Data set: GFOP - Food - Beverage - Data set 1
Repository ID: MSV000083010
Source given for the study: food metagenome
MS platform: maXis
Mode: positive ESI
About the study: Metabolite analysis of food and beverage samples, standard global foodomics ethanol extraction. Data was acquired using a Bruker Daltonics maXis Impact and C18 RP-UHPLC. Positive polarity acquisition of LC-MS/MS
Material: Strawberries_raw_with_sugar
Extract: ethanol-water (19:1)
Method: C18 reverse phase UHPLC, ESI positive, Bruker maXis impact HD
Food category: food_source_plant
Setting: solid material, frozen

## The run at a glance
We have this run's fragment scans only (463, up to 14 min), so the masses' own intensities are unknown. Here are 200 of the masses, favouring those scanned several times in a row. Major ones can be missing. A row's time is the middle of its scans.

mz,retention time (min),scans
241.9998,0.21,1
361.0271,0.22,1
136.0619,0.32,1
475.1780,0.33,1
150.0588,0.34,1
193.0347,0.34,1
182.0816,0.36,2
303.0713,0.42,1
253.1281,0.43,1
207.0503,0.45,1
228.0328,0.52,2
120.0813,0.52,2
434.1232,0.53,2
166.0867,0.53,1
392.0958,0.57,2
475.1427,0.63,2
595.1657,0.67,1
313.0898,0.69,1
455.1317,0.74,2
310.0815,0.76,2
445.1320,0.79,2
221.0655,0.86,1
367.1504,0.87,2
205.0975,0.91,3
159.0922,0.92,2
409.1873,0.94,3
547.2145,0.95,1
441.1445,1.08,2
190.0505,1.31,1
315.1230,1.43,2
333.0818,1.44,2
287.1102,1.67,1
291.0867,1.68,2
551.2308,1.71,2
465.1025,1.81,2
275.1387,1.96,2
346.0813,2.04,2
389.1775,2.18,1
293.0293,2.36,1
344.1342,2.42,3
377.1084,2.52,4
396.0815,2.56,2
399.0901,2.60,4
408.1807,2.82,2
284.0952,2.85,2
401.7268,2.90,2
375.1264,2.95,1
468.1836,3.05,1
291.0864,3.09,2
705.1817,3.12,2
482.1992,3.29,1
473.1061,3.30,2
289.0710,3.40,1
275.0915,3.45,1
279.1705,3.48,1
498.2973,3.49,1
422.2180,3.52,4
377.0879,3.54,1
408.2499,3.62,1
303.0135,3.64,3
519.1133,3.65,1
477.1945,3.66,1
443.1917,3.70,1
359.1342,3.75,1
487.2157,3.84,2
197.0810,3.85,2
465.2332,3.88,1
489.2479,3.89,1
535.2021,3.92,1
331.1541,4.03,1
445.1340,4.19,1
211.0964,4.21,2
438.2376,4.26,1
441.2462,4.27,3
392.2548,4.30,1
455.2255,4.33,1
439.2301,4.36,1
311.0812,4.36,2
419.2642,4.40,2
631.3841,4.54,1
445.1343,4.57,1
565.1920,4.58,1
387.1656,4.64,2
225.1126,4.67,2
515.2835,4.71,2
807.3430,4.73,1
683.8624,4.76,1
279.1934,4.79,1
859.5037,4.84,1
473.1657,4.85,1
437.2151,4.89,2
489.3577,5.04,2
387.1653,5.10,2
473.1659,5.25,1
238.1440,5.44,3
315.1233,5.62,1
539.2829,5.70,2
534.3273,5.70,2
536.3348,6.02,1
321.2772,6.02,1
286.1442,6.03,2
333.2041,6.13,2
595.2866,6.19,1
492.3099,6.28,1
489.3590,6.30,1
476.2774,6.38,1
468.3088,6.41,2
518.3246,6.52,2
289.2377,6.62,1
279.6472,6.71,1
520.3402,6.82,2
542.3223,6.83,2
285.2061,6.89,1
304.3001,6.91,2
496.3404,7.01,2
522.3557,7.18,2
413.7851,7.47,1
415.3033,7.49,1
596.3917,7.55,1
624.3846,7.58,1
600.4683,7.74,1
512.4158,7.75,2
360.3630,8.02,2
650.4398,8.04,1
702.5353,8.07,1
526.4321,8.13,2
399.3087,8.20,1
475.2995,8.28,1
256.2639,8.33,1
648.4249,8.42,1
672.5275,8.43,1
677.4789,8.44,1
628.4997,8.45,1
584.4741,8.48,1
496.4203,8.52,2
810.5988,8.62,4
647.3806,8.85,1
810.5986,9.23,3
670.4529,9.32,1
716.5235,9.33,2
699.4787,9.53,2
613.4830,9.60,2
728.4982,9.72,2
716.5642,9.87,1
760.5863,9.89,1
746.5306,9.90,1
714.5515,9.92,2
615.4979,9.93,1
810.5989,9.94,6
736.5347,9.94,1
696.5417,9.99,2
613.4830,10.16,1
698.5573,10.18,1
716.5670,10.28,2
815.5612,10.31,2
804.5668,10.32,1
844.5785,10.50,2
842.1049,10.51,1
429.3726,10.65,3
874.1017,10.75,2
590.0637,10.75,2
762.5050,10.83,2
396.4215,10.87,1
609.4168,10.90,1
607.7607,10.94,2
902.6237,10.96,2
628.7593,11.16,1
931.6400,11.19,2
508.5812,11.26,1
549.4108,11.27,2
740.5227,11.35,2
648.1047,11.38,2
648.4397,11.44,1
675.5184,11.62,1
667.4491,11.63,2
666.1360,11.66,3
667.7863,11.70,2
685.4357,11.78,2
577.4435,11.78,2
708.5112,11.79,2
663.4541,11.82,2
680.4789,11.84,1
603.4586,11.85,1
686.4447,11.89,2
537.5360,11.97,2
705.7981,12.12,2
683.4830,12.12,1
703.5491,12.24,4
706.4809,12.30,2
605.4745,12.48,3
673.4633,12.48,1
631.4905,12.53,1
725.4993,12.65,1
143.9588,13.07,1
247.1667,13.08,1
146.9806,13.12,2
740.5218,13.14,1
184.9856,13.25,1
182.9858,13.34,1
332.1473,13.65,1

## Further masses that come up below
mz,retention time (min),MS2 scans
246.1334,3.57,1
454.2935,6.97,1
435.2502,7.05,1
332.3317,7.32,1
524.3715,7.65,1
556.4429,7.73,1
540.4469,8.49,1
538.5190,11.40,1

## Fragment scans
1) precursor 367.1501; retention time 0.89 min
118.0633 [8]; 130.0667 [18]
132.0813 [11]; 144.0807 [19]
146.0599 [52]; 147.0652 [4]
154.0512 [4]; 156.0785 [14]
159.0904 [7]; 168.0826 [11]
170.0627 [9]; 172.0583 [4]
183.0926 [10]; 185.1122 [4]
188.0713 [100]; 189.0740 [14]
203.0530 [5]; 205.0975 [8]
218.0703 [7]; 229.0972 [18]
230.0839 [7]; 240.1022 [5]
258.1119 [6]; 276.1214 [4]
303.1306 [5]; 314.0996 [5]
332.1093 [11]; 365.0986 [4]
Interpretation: Tentative: 1-beta-D-Glucopyranosyl-L-tryptophan (C17H22N2O7, [M+H]+), NC(Cc1cn(C2OC(CO)C(O)C(O)C2O)c2ccccc12)C(=O)O, or a close isomer. Class: Nucleosides, nucleotides, and analogues > Nucleoside and nucleotide analogues.
Annotated peaks: 132.0813 C9H10N+; 144.0807 C10H10N+; 146.0599 C9H8NO+; 154.0512 C7H8NO3+; 183.0926 C12H11N2+ (C5H12O7 lost); 188.0713 C11H10NO2+ (C6H13NO5 lost); 229.0972 C13H13N2O2+ (C4H10O5 lost); 240.1022 C15H14NO2+

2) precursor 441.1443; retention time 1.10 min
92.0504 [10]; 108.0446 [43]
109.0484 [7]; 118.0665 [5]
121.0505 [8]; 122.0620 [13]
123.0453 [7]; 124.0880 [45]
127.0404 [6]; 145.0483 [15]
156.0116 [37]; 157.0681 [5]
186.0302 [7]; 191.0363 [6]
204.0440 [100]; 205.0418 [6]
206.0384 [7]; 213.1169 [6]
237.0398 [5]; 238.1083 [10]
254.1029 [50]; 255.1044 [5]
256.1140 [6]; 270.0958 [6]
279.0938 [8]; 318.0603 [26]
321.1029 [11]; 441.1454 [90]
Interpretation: [M+H]+ of C18H24N4O7S, probably Cc1cc(C)nc(NS(=O)(=O)c2ccc(NC3OC(CO)C(O)C(O)C3O)cc2)n1. Likely class: Benzene and substituted derivatives.
Possible structures for C18H24N4O7S [M+H]+ (probability): 74% Cc1cc(C)nc(NS(=O)(=O)c2ccc(NC3OC(CO)C(O)C(O)C3O)cc2)n1; 26% none of these
Annotated peaks: 92.0504 C6H6N+; 108.0446 C6H6NO+; 123.0453 C7H7O2+; 124.0880 C6H10N3+ (*Nc1nc(C)cc(C)n1); 156.0116 C6H6NO2S+; 157.0681 C8H13OS+; 206.0384 C9H8N3OS+; 213.1169 C9H17N4S+; 237.0398 C11H9O6+; 238.1083 C12H16NO4+; 254.1029 C12H16NO5+ (*c1ccc(NC2OC(CO)C(O)C(O)C2O)cc1); 256.1140 C7H18N3O7+ (C11H7NS lost); 270.0958 C16H16NOS+ (C2H9N3O6 lost); 279.0938 C8H15N4O7+ (C10H10S lost); 321.1029 C14H17N4O3S+ (C4H8O4 lost); 441.1454 C18H25N4O7S+ precursor

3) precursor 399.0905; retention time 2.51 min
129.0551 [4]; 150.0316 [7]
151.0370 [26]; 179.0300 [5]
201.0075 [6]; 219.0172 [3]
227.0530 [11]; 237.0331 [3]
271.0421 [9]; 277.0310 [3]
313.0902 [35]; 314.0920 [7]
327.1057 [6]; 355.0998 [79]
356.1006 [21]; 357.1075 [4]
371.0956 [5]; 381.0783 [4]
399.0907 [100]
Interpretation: Tentatively Furaneol 4-(6-malonylglucoside), CC1=C(OC2OC(COC(=O)CC(=O)O)C(O)C(O)C2O)C(=O)C(C)O1 or a related isomer (C15H20O11, [M+Na]+).
Annotated peaks: 129.0551 C6H9O3+; 151.0370 C6H8NaO3+; 227.0530 C8H12NaO6+ (C7H8O5 lost); 271.0421 C9H12NaO8+ (C6H8O3 lost); 313.0902 C12H18NaO8+ (C3H2O3 lost); 327.1057 C13H20NaO8+ (C2O3 lost); 355.0998 C14H20NaO9+ (CO2 lost); 371.0956 C14H20NaO10+ (CO lost); 399.0907 C15H20NaO11+ precursor

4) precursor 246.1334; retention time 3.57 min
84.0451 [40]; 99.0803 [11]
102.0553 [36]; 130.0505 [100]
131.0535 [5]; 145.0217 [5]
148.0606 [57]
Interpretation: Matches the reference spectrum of Glu-C6:0. Formula C11H19NO5, ion [M+H]+, structure CCCCCC(=O)NC(CCC(=O)O)C(=O)O.
Annotated peaks: 84.0451 C4H6NO+ (C7H14O4 lost); 99.0803 C6H11O+ (*C(=O)CCCCC); 102.0553 C4H8NO2+ (C7H12O3 lost); 130.0505 C5H8NO3+ (C6H12O2 lost); 148.0606 C5H10NO4+ (*NC(CCC(=O)O)C(=O)O)

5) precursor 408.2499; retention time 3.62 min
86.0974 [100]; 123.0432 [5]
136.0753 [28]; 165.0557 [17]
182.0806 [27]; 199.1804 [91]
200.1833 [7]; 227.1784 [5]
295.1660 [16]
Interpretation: Tentatively Ile-Ile-Tyr, CCC(C)C(N)C(=O)NC(C(=O)NC(Cc1ccc(O)cc1)C(=O)O)C(C)CC or a related isomer (C21H33N3O5, [M+H]+). Likely class: Polypeptides.
Possible structures for C21H33N3O5 [M+H]+ (probability): 14% Ile-Ile-Tyr, CCC(C)C(N)C(=O)NC(C(=O)NC(Cc1ccc(O)cc1)C(=O)O)C(C)CC; 8% Ile-Leu-Tyr, CCC(C)C(N)C(=O)NC(CC(C)C)C(=O)NC(Cc1ccc(O)cc1)C(=O)O; 6% Leu-Leu-Tyr, CC(C)CC(N)C(=O)NC(CC(C)C)C(=O)NC(Cc1ccc(O)cc1)C(=O)O; 6% Leu-Ile-Tyr, CCC(C)C(NC(=O)C(N)CC(C)C)C(=O)NC(Cc1ccc(O)cc1)C(=O)O; 66% none of these
Annotated peaks: 86.0974 C5H12N+; 136.0753 C8H10NO+; 165.0557 C9H9O3+; 199.1804 C11H23N2O+; 295.1660 C15H23N2O4+ (C6H11NO lost)

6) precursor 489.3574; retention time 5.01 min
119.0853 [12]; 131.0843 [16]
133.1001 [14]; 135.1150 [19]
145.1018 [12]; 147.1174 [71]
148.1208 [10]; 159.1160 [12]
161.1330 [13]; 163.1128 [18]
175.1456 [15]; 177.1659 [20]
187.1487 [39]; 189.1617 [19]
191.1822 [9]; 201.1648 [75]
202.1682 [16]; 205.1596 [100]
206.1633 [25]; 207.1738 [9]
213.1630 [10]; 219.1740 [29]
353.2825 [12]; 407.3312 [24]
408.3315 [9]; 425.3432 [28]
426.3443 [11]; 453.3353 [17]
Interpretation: [M+H]+ of euscaphic acid (C30H48O5); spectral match. CC1CCC2(C(=O)O)CCC3(C)C(=CCC4C5(C)CC(O)C(O)C(C)(C)C5CCC43C)C2C1(C)O Ambiguous: arjunic acid (CC1(C)CCC2(C(=O)O)CCC3(C)C(=CCC4C5(C)CC(O)C(O)C(C)(C)C5CCC43C)C2C1O) fits too. (Lipids and lipid-like molecules / Prenol lipids).
Annotated peaks: 119.0853 C9H11+; 145.1018 C11H13+; 147.1174 C11H15+; 161.1330 C12H17+; 163.1128 C11H15O+; 187.1487 C14H19+; 201.1648 C15H21+; 205.1596 C14H21O+; 219.1740 C15H23O+; 407.3312 C29H43O+; 425.3432 C29H45O2+ (CH2O2 + H2O lost)

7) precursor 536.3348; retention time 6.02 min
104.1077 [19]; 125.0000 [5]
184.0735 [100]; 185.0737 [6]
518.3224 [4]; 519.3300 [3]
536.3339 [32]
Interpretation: A weak lead: LPC 18:2;O, C26H50NO8P, [M+H]+.
Annotated peaks: 104.1077 C5H14NO+; 125.0000 C2H6O4P+; 184.0735 C5H15NO4P+; 536.3339 C26H51NO8P+ precursor

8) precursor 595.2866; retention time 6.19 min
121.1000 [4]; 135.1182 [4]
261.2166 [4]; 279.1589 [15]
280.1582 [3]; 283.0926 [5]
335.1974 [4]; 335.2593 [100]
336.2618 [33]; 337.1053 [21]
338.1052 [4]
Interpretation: A weak lead: LPI 18:3, C27H47O12P, [M+H]+.
Annotated peaks: 135.1182 C10H15+; 279.1589 C16H23O4+; 335.2593 C21H35O3+; 337.1053 C13H22O8P+

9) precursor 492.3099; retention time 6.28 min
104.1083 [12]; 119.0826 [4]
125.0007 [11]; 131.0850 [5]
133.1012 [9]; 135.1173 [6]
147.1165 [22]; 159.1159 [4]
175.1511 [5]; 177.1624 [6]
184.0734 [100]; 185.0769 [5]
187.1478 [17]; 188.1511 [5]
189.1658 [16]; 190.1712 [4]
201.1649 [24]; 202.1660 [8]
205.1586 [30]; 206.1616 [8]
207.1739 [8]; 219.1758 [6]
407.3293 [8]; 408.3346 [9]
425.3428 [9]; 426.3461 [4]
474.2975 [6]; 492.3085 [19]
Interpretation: lysophosphatidylcholine; LPC 16:2; C24H46NO7P; [M+H]+.
Annotated peaks: 125.0007 C2H6O4P+; 131.0850 C10H11+; 133.1012 C10H13+; 135.1173 C10H15+; 147.1165 C11H15+; 184.0734 C5H15NO4P+; 187.1478 C14H19+; 201.1649 C15H21+; 205.1586 C14H21O+; 219.1758 C15H23O+; 474.2975 C24H45NO6P+ (H2O lost); 492.3085 C24H47NO7P+ precursor

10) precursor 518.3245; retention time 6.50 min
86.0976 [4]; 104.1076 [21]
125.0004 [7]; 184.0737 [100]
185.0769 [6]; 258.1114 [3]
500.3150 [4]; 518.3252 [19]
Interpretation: LPC 18:3, C26H48NO7P, [M+H]+; lysophosphatidylcholine by its class-specific fragments.
Annotated peaks: 104.1076 C5H14NO+; 125.0004 C2H6O4P+; 184.0737 C5H15NO4P+; 518.3252 C26H49NO7P+ precursor

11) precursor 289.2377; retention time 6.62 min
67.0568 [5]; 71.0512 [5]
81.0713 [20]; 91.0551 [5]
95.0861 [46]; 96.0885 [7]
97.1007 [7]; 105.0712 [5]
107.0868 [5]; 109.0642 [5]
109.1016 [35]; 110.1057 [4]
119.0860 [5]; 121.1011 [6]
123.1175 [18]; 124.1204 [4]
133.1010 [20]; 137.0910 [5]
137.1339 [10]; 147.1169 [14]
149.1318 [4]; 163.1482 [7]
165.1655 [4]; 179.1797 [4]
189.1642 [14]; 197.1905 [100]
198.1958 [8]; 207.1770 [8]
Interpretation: A weak lead: MG 13:0, C16H32O4, [M+H]+.
Annotated peaks: 91.0551 C7H7+; 95.0861 C7H11+; 97.1007 C7H13+ (C9H20O4 lost); 107.0868 C8H11+; 109.0642 C7H9O+; 109.1016 C8H13+; 119.0860 C9H11+; 121.1011 C9H13+; 123.1175 C9H15+; 133.1010 C10H13+; 147.1169 C11H15+; 179.1797 C13H23+; 189.1642 C14H21+; 197.1905 C13H25O+ (C3H8O3 lost)

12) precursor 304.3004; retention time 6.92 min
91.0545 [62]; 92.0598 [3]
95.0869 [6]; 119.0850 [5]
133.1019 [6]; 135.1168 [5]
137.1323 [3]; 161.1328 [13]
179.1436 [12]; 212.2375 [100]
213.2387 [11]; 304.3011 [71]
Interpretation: Benzododecinium, CCCCCCCCCCCC[N+](C)(C)Cc1ccccc1 or a close isomer (C21H38N, [M]+). Likely class: Benzene and substituted derivatives.
Annotated peaks: 91.0545 C7H7+; 119.0850 C9H11+ (C12H27N lost); 133.1019 C10H13+ (C11H25N lost); 135.1168 C10H15+ (C11H23N lost); 161.1328 C12H17+ (C9H21N lost); 212.2375 C14H30N+ (C7H8 lost); 304.3011 C21H38N+ precursor

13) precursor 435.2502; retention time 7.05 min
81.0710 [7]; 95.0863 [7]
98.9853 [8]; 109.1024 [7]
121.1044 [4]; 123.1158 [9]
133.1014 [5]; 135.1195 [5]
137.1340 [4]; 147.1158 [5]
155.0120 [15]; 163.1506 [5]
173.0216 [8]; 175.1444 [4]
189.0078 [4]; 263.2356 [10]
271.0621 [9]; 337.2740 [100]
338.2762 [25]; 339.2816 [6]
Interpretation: A weak lead: LPA 18:2, C21H39O7P, [M+H]+. A better scan would help confirm this.
Annotated peaks: 81.0710 C6H9+; 95.0863 C7H11+; 98.9853 H4O4P+; 109.1024 C8H13+; 133.1014 C10H13+; 173.0216 C3H10O6P+; 337.2740 C21H37O3+ (H3PO4 lost)

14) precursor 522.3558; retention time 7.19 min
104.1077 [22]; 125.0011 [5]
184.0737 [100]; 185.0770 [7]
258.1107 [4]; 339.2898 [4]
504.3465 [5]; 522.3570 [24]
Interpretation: Fragments are those of a lysophosphatidylcholine. Mass fits LPC 18:1, C26H52NO7P, as [M+H]+.
Annotated peaks: 104.1077 C5H14NO+; 125.0011 C2H6O4P+; 184.0737 C5H15NO4P+; 504.3465 C26H51NO6P+ (H2O lost); 522.3570 C26H53NO7P+ precursor

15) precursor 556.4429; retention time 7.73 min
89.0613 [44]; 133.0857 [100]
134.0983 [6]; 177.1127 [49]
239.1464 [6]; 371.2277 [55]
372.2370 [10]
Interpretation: [M+NH4]+ of C28H58O9; probably Octaethylene glycol monododecyl ether, CCCCCCCCCCCCOCCOCCOCCOCCOCCOCCOCCOCCO or a near isomer. Likely class: Organooxygen compounds.
Annotated peaks: 133.0857 C6H13O3+; 177.1127 C8H17O4+; 371.2277 C16H35O9+ (C12H27N lost)

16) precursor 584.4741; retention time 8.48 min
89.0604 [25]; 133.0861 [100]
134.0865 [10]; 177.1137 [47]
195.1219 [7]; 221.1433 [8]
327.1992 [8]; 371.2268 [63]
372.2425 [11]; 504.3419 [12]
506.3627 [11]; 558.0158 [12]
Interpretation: Tentatively CCCCCCCCCCCCCCOCCOCCOCCOCCOCCOCCOCCOCCO or a related isomer (C30H62O9, [M+NH4]+). Likely class: Organooxygen compounds. A better scan would help confirm this.
Annotated peaks: 89.0604 C4H9O2+; 133.0861 C6H13O3+; 177.1137 C8H17O4+

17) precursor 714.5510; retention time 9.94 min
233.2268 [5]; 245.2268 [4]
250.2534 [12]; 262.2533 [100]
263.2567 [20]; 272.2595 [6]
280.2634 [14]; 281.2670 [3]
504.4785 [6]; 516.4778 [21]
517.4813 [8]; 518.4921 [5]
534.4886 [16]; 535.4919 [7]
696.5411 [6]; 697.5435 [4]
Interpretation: A weak lead: HexCer 34:2;O3, C40H75NO9, [M+H]+.
Annotated peaks: 233.2268 C17H29+; 250.2534 C17H32N+; 262.2533 C18H32N+; 272.2595 C16H34NO2+; 280.2634 C18H34NO+; 504.4785 C33H62NO2+; 516.4778 C34H62NO2+ (C6H14O7 lost); 534.4886 C34H64NO3+ (C6H12O6 lost); 696.5411 C40H74NO8+ (H2O lost)

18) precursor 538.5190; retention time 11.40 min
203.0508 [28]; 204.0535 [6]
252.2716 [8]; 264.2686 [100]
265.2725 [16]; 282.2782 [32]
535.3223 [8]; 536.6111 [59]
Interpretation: Fragments are those of a ceramide. Mass fits Cer 18:1;O2/16:0, C34H67NO3, as [M+H]+.
Annotated peaks: 264.2686 C18H34N+

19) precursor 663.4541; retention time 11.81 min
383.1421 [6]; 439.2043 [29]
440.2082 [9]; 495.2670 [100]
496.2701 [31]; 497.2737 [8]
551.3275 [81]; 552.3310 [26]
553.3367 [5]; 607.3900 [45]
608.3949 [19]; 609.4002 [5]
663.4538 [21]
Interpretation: Neutral formula C42H63O4P ([M+H]+); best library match Tris(2,4-di-tert-butylphenyl)phosphate, SMILES CC(C)(C)c1ccc(OP(=O)(Oc2ccc(C(C)(C)C)cc2C(C)(C)C)Oc2ccc(C(C)(C)C)cc2C(C)(C)C)c(C(C)(C)C)c1. Compound class: Organic acids and derivatives > Organic phosphoric acids and derivatives.
Annotated peaks: 383.1421 C22H24O4P+; 439.2043 C26H32O4P+; 495.2670 C30H40O4P+ (C12H24 lost); 663.4538 C42H64O4P+ precursor

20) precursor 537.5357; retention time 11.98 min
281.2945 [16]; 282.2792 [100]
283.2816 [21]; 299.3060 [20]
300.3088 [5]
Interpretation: Tentatively N-[2-(hexadecanoylamino)ethyl]hexadecanamide, CCCCCCCCCCCCCCCC(=O)NCCNC(=O)CCCCCCCCCCCCCCC or a related isomer (C34H68N2O2, [M+H]+). A better scan would help confirm this.
Annotated peaks: 282.2792 C18H36NO+; 299.3060 C18H39N2O+

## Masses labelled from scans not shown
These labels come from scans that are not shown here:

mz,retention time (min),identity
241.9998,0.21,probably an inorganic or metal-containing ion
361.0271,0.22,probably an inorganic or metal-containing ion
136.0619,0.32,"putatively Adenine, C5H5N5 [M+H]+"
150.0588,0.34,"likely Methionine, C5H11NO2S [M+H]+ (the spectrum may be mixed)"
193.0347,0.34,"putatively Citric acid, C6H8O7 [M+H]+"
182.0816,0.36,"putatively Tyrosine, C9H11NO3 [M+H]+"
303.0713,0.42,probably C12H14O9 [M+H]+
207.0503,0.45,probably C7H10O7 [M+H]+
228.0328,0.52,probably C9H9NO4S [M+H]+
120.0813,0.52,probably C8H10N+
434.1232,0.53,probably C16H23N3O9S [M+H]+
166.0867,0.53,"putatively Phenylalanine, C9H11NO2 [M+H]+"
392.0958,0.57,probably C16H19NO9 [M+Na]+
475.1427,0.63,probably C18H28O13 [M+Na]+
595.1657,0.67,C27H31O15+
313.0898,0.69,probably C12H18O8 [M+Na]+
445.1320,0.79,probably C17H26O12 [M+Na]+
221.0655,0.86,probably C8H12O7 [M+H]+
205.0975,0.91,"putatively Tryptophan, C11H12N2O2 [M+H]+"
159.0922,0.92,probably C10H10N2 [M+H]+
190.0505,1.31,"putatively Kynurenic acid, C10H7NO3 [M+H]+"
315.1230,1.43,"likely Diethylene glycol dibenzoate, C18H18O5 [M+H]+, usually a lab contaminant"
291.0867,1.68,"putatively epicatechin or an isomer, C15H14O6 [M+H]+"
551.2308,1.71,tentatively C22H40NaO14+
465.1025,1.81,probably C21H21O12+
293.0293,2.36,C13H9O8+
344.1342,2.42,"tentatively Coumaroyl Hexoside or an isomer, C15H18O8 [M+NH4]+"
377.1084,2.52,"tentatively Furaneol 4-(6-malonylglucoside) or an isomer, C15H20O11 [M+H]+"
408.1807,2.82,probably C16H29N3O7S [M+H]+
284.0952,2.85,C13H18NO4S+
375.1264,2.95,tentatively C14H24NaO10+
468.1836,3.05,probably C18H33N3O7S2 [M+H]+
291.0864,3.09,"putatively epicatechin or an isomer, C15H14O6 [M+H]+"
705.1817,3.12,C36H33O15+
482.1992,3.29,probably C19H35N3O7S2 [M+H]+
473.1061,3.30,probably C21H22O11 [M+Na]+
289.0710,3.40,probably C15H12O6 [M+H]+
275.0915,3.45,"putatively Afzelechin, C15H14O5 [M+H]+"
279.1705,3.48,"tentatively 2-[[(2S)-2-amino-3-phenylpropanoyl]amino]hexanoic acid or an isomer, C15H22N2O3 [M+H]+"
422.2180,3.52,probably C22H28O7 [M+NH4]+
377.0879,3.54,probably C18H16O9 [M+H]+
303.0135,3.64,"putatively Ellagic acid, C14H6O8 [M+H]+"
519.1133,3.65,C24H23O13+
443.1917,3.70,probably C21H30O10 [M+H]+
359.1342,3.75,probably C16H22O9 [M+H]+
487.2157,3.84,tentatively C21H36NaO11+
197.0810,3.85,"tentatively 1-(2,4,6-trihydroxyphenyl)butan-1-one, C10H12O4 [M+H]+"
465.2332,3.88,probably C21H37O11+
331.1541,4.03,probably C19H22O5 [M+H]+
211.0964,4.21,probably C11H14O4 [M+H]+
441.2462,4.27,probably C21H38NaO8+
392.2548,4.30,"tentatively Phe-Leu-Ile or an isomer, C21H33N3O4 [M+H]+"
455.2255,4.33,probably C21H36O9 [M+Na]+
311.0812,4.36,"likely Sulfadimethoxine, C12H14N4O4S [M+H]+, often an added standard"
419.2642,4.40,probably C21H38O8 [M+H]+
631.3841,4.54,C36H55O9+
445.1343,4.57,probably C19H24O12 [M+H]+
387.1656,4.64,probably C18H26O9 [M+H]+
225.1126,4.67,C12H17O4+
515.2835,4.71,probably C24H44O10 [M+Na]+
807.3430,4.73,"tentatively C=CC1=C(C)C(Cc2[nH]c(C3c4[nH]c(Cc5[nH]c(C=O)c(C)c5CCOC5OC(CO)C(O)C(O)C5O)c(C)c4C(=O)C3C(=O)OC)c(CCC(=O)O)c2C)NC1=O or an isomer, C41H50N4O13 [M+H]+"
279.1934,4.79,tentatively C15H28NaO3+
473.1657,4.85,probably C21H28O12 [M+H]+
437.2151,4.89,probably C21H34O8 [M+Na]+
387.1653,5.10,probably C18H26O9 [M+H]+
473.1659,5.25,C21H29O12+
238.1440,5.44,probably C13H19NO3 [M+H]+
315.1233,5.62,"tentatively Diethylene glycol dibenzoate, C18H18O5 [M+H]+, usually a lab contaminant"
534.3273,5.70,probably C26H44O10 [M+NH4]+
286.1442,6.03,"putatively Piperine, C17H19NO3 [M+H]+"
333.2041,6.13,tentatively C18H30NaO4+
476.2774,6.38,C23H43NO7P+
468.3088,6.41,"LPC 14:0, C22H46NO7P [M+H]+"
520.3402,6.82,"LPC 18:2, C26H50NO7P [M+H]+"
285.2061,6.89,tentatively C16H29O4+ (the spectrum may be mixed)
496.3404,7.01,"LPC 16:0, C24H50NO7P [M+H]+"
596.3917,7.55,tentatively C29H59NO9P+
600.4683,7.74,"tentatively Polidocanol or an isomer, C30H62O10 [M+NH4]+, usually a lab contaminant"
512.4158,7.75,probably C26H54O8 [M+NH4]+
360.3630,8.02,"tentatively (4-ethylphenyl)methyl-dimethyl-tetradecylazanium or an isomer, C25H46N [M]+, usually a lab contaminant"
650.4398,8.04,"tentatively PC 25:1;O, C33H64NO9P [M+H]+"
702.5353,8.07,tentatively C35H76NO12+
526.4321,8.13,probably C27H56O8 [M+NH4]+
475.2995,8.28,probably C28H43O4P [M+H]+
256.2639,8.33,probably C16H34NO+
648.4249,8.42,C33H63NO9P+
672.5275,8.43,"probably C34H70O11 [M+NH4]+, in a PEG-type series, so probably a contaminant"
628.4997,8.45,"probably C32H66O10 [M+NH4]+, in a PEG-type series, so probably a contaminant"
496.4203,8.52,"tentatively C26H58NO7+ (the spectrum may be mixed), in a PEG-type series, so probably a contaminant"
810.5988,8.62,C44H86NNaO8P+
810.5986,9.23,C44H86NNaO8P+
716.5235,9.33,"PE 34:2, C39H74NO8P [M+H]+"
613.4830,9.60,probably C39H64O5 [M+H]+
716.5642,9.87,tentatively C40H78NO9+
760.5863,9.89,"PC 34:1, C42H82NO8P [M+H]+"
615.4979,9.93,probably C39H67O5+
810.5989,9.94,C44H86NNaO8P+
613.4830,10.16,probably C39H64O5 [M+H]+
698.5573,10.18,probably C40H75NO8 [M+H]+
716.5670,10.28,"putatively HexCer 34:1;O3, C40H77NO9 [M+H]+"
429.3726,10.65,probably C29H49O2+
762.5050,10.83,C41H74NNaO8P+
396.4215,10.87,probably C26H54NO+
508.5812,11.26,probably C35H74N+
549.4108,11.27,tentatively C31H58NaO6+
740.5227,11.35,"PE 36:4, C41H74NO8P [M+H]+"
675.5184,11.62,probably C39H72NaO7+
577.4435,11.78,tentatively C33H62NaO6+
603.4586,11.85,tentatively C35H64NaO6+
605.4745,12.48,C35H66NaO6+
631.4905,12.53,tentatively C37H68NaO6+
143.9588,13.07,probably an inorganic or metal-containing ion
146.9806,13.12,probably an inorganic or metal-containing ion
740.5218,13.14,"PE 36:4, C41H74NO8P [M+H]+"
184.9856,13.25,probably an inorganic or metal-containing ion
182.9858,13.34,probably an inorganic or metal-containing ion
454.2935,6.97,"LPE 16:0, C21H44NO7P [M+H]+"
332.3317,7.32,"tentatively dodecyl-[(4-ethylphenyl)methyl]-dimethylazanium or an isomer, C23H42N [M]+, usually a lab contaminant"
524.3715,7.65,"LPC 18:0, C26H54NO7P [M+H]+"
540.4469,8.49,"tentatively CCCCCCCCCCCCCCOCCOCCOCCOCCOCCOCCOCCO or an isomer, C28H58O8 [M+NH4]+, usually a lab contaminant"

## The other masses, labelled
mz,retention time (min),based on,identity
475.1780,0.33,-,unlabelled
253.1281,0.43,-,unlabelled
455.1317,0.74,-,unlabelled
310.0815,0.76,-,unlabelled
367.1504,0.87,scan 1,"tentatively 1-beta-D-Glucopyranosyl-L-tryptophan or an isomer, C17H22N2O7 [M+H]+"
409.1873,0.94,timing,probably [2M+H]+ of the molecule that gives 205.0975 (putatively Tryptophan)
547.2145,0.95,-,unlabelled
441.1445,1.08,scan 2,"likely Cc1cc(C)nc(NS(=O)(=O)c2ccc(NC3OC(CO)C(O)C(O)C3O)cc2)n1, C18H24N4O7S [M+H]+"
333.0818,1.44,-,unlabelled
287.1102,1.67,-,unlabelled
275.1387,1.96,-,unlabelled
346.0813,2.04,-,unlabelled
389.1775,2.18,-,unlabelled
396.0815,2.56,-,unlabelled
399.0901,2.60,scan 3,"tentatively Furaneol 4-(6-malonylglucoside) or an isomer, C15H20O11 [M+Na]+"
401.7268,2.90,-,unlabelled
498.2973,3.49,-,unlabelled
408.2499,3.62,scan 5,"tentatively Ile-Ile-Tyr or an isomer, C21H33N3O5 [M+H]+"
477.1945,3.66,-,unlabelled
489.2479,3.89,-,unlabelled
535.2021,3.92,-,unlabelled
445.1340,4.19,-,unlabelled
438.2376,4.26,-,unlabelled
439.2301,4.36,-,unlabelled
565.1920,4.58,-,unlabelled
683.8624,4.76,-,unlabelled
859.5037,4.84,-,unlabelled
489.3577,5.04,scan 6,"putatively euscaphic acid or an isomer, C30H48O5 [M+H]+"
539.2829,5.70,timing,probably [M+Na]+ of the molecule that gives 534.3273 (C26H44O10)
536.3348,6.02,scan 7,"tentatively LPC 18:2;O, C26H50NO8P [M+H]+"
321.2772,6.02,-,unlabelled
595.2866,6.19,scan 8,"tentatively LPI 18:3, C27H47O12P [M+H]+"
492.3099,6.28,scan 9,"LPC 16:2, C24H46NO7P [M+H]+"
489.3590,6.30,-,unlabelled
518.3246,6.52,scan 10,"LPC 18:3, C26H48NO7P [M+H]+"
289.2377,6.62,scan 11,"tentatively MG 13:0, C16H32O4 [M+H]+, often an added standard"
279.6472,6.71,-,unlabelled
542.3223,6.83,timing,probably [M+Na]+ of the molecule that gives 520.3402 (LPC 18:2)
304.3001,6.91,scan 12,"Benzododecinium or an isomer, C21H38N [M]+, usually a lab contaminant"
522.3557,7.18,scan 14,"LPC 18:1, C26H52NO7P [M+H]+"
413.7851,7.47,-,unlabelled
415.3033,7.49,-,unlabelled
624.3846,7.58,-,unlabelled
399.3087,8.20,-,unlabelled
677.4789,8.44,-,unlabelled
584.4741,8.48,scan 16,"tentatively CCCCCCCCCCCCCCOCCOCCOCCOCCOCCOCCOCCOCCO or an isomer, C30H62O9 [M+NH4]+, usually a lab contaminant"
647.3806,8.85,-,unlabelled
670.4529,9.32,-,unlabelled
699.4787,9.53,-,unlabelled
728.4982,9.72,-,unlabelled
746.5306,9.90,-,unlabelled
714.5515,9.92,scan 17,"tentatively HexCer 34:2;O3, C40H75NO9 [M+H]+"
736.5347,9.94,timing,probably [M+Na]+ of the molecule that gives 714.5515 (tentatively HexCer 34:2;O3)
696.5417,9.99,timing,probably [M+H-H2O]+ of the molecule that gives 714.5515 (tentatively HexCer 34:2;O3)
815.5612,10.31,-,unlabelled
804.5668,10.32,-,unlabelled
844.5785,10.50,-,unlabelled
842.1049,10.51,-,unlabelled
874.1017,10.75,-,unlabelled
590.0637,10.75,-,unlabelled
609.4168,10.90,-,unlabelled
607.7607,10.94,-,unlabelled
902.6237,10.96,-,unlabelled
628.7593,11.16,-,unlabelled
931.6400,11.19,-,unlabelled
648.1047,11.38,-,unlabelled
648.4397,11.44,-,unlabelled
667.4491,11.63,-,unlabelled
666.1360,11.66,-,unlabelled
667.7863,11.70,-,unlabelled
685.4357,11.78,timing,"probably [M+Na]+ of the molecule that gives 663.4541 (putatively Tris(2,4-di-tert-butylphenyl)phosphate), usually a lab contaminant"
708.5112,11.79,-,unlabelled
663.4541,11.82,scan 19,"putatively Tris(2,4-di-tert-butylphenyl)phosphate, C42H63O4P [M+H]+, usually a lab contaminant"
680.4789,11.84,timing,"probably [M+NH4]+ of the molecule that gives 663.4541 (putatively Tris(2,4-di-tert-butylphenyl)phosphate), usually a lab contaminant"
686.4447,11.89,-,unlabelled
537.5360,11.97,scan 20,"tentatively N-[2-(hexadecanoylamino)ethyl]hexadecanamide or an isomer, C34H68N2O2 [M+H]+, usually a lab contaminant"
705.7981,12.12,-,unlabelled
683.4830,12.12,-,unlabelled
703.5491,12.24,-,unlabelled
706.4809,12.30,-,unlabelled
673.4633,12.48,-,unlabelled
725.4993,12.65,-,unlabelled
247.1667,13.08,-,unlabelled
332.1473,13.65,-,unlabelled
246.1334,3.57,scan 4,"putatively Glu-C6:0, C11H19NO5 [M+H]+"
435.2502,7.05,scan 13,"tentatively LPA 18:2, C21H39O7P [M+H]+"
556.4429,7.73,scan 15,"likely Octaethylene glycol monododecyl ether or an isomer, C28H58O9 [M+NH4]+, usually a lab contaminant"
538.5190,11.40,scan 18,"Cer 18:1;O2/16:0, C34H67NO3 [M+H]+"

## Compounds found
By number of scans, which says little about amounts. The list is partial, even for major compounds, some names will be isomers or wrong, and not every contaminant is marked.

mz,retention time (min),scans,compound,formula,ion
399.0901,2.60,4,tentatively Furaneol 4-(6-malonylglucoside) or an isomer,C15H20O11,[M+Na]+
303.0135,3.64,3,putatively Ellagic acid,C14H6O8,[M+H]+
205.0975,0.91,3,putatively Tryptophan,C11H12N2O2,[M+H]+
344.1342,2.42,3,tentatively Coumaroyl Hexoside or an isomer,C15H18O8,[M+NH4]+
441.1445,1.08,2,likely Cc1cc(C)nc(NS(=O)(=O)c2ccc(NC3OC(CO)C(O)C(O)C3O)cc2)n1,C18H24N4O7S,[M+H]+
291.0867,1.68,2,putatively epicatechin or an isomer,C15H14O6,[M+H]+
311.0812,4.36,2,"likely Sulfadimethoxine, often an added standard",C12H14N4O4S,[M+H]+
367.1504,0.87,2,tentatively 1-beta-D-Glucopyranosyl-L-tryptophan or an isomer,C17H22N2O7,[M+H]+
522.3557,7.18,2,LPC 18:1,C26H52NO7P,[M+H]+
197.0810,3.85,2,"tentatively 1-(2,4,6-trihydroxyphenyl)butan-1-one",C10H12O4,[M+H]+
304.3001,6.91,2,"Benzododecinium or an isomer, usually a lab contaminant",C21H38N,[M]+
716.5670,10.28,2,putatively HexCer 34:1;O3,C40H77NO9,[M+H]+
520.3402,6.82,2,LPC 18:2,C26H50NO7P,[M+H]+
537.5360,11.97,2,"tentatively N-[2-(hexadecanoylamino)ethyl]hexadecanamide or an isomer, usually a lab contaminant",C34H68N2O2,[M+H]+
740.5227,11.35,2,PE 36:4,C41H74NO8P,[M+H]+
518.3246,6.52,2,LPC 18:3,C26H48NO7P,[M+H]+
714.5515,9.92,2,tentatively HexCer 34:2;O3,C40H75NO9,[M+H]+
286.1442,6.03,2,putatively Piperine,C17H19NO3,[M+H]+
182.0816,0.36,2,putatively Tyrosine,C9H11NO3,[M+H]+
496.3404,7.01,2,LPC 16:0,C24H50NO7P,[M+H]+
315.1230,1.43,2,"likely Diethylene glycol dibenzoate, usually a lab contaminant",C18H18O5,[M+H]+
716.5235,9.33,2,PE 34:2,C39H74NO8P,[M+H]+
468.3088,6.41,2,LPC 14:0,C22H46NO7P,[M+H]+
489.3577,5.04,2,putatively euscaphic acid or an isomer,C30H48O5,[M+H]+
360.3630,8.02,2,"tentatively (4-ethylphenyl)methyl-dimethyl-tetradecylazanium or an isomer, usually a lab contaminant",C25H46N,[M]+
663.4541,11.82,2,"putatively Tris(2,4-di-tert-butylphenyl)phosphate, usually a lab contaminant",C42H63O4P,[M+H]+
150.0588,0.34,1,likely Methionine (the spectrum may be mixed),C5H11NO2S,[M+H]+
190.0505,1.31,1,putatively Kynurenic acid,C10H7NO3,[M+H]+
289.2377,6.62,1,"tentatively MG 13:0, often an added standard",C16H32O4,[M+H]+
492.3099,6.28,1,LPC 16:2,C24H46NO7P,[M+H]+
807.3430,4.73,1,tentatively C=CC1=C(C)C(Cc2[nH]c(C3c4[nH]c(Cc5[nH]c(C=O)c(C)c5CCOC5OC(CO)C(O)C(O)C5O)c(C)c4C(=O)C3C(=O)OC)c(CCC(=O)O)c2C)NC1=O or an isomer,C41H50N4O13,[M+H]+
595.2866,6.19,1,tentatively LPI 18:3,C27H47O12P,[M+H]+
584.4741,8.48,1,"tentatively CCCCCCCCCCCCCCOCCOCCOCCOCCOCCOCCOCCOCCO or an isomer, usually a lab contaminant",C30H62O9,[M+NH4]+
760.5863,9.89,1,PC 34:1,C42H82NO8P,[M+H]+
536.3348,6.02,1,tentatively LPC 18:2;O,C26H50NO8P,[M+H]+
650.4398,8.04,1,tentatively PC 25:1;O,C33H64NO9P,[M+H]+
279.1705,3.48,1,tentatively 2-[[(2S)-2-amino-3-phenylpropanoyl]amino]hexanoic acid or an isomer,C15H22N2O3,[M+H]+
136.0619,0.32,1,putatively Adenine,C5H5N5,[M+H]+
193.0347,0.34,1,putatively Citric acid,C6H8O7,[M+H]+
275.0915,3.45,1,putatively Afzelechin,C15H14O5,[M+H]+
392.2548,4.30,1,tentatively Phe-Leu-Ile or an isomer,C21H33N3O4,[M+H]+
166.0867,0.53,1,putatively Phenylalanine,C9H11NO2,[M+H]+
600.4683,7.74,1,"tentatively Polidocanol or an isomer, usually a lab contaminant",C30H62O10,[M+NH4]+
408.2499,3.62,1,tentatively Ile-Ile-Tyr or an isomer,C21H33N3O5,[M+H]+
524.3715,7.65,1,LPC 18:0,C26H54NO7P,[M+H]+
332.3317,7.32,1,"tentatively dodecyl-[(4-ethylphenyl)methyl]-dimethylazanium or an isomer, usually a lab contaminant",C23H42N,[M]+
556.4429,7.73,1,"likely Octaethylene glycol monododecyl ether or an isomer, usually a lab contaminant",C28H58O9,[M+NH4]+
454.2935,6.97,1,LPE 16:0,C21H44NO7P,[M+H]+
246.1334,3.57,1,putatively Glu-C6:0,C11H19NO5,[M+H]+
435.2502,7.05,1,tentatively LPA 18:2,C21H39O7P,[M+H]+
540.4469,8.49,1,"tentatively CCCCCCCCCCCCCCOCCOCCOCCOCCOCCOCCOCCO or an isomer, usually a lab contaminant",C28H58O8,[M+NH4]+
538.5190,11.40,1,Cer 18:1;O2/16:0,C34H67NO3,[M+H]+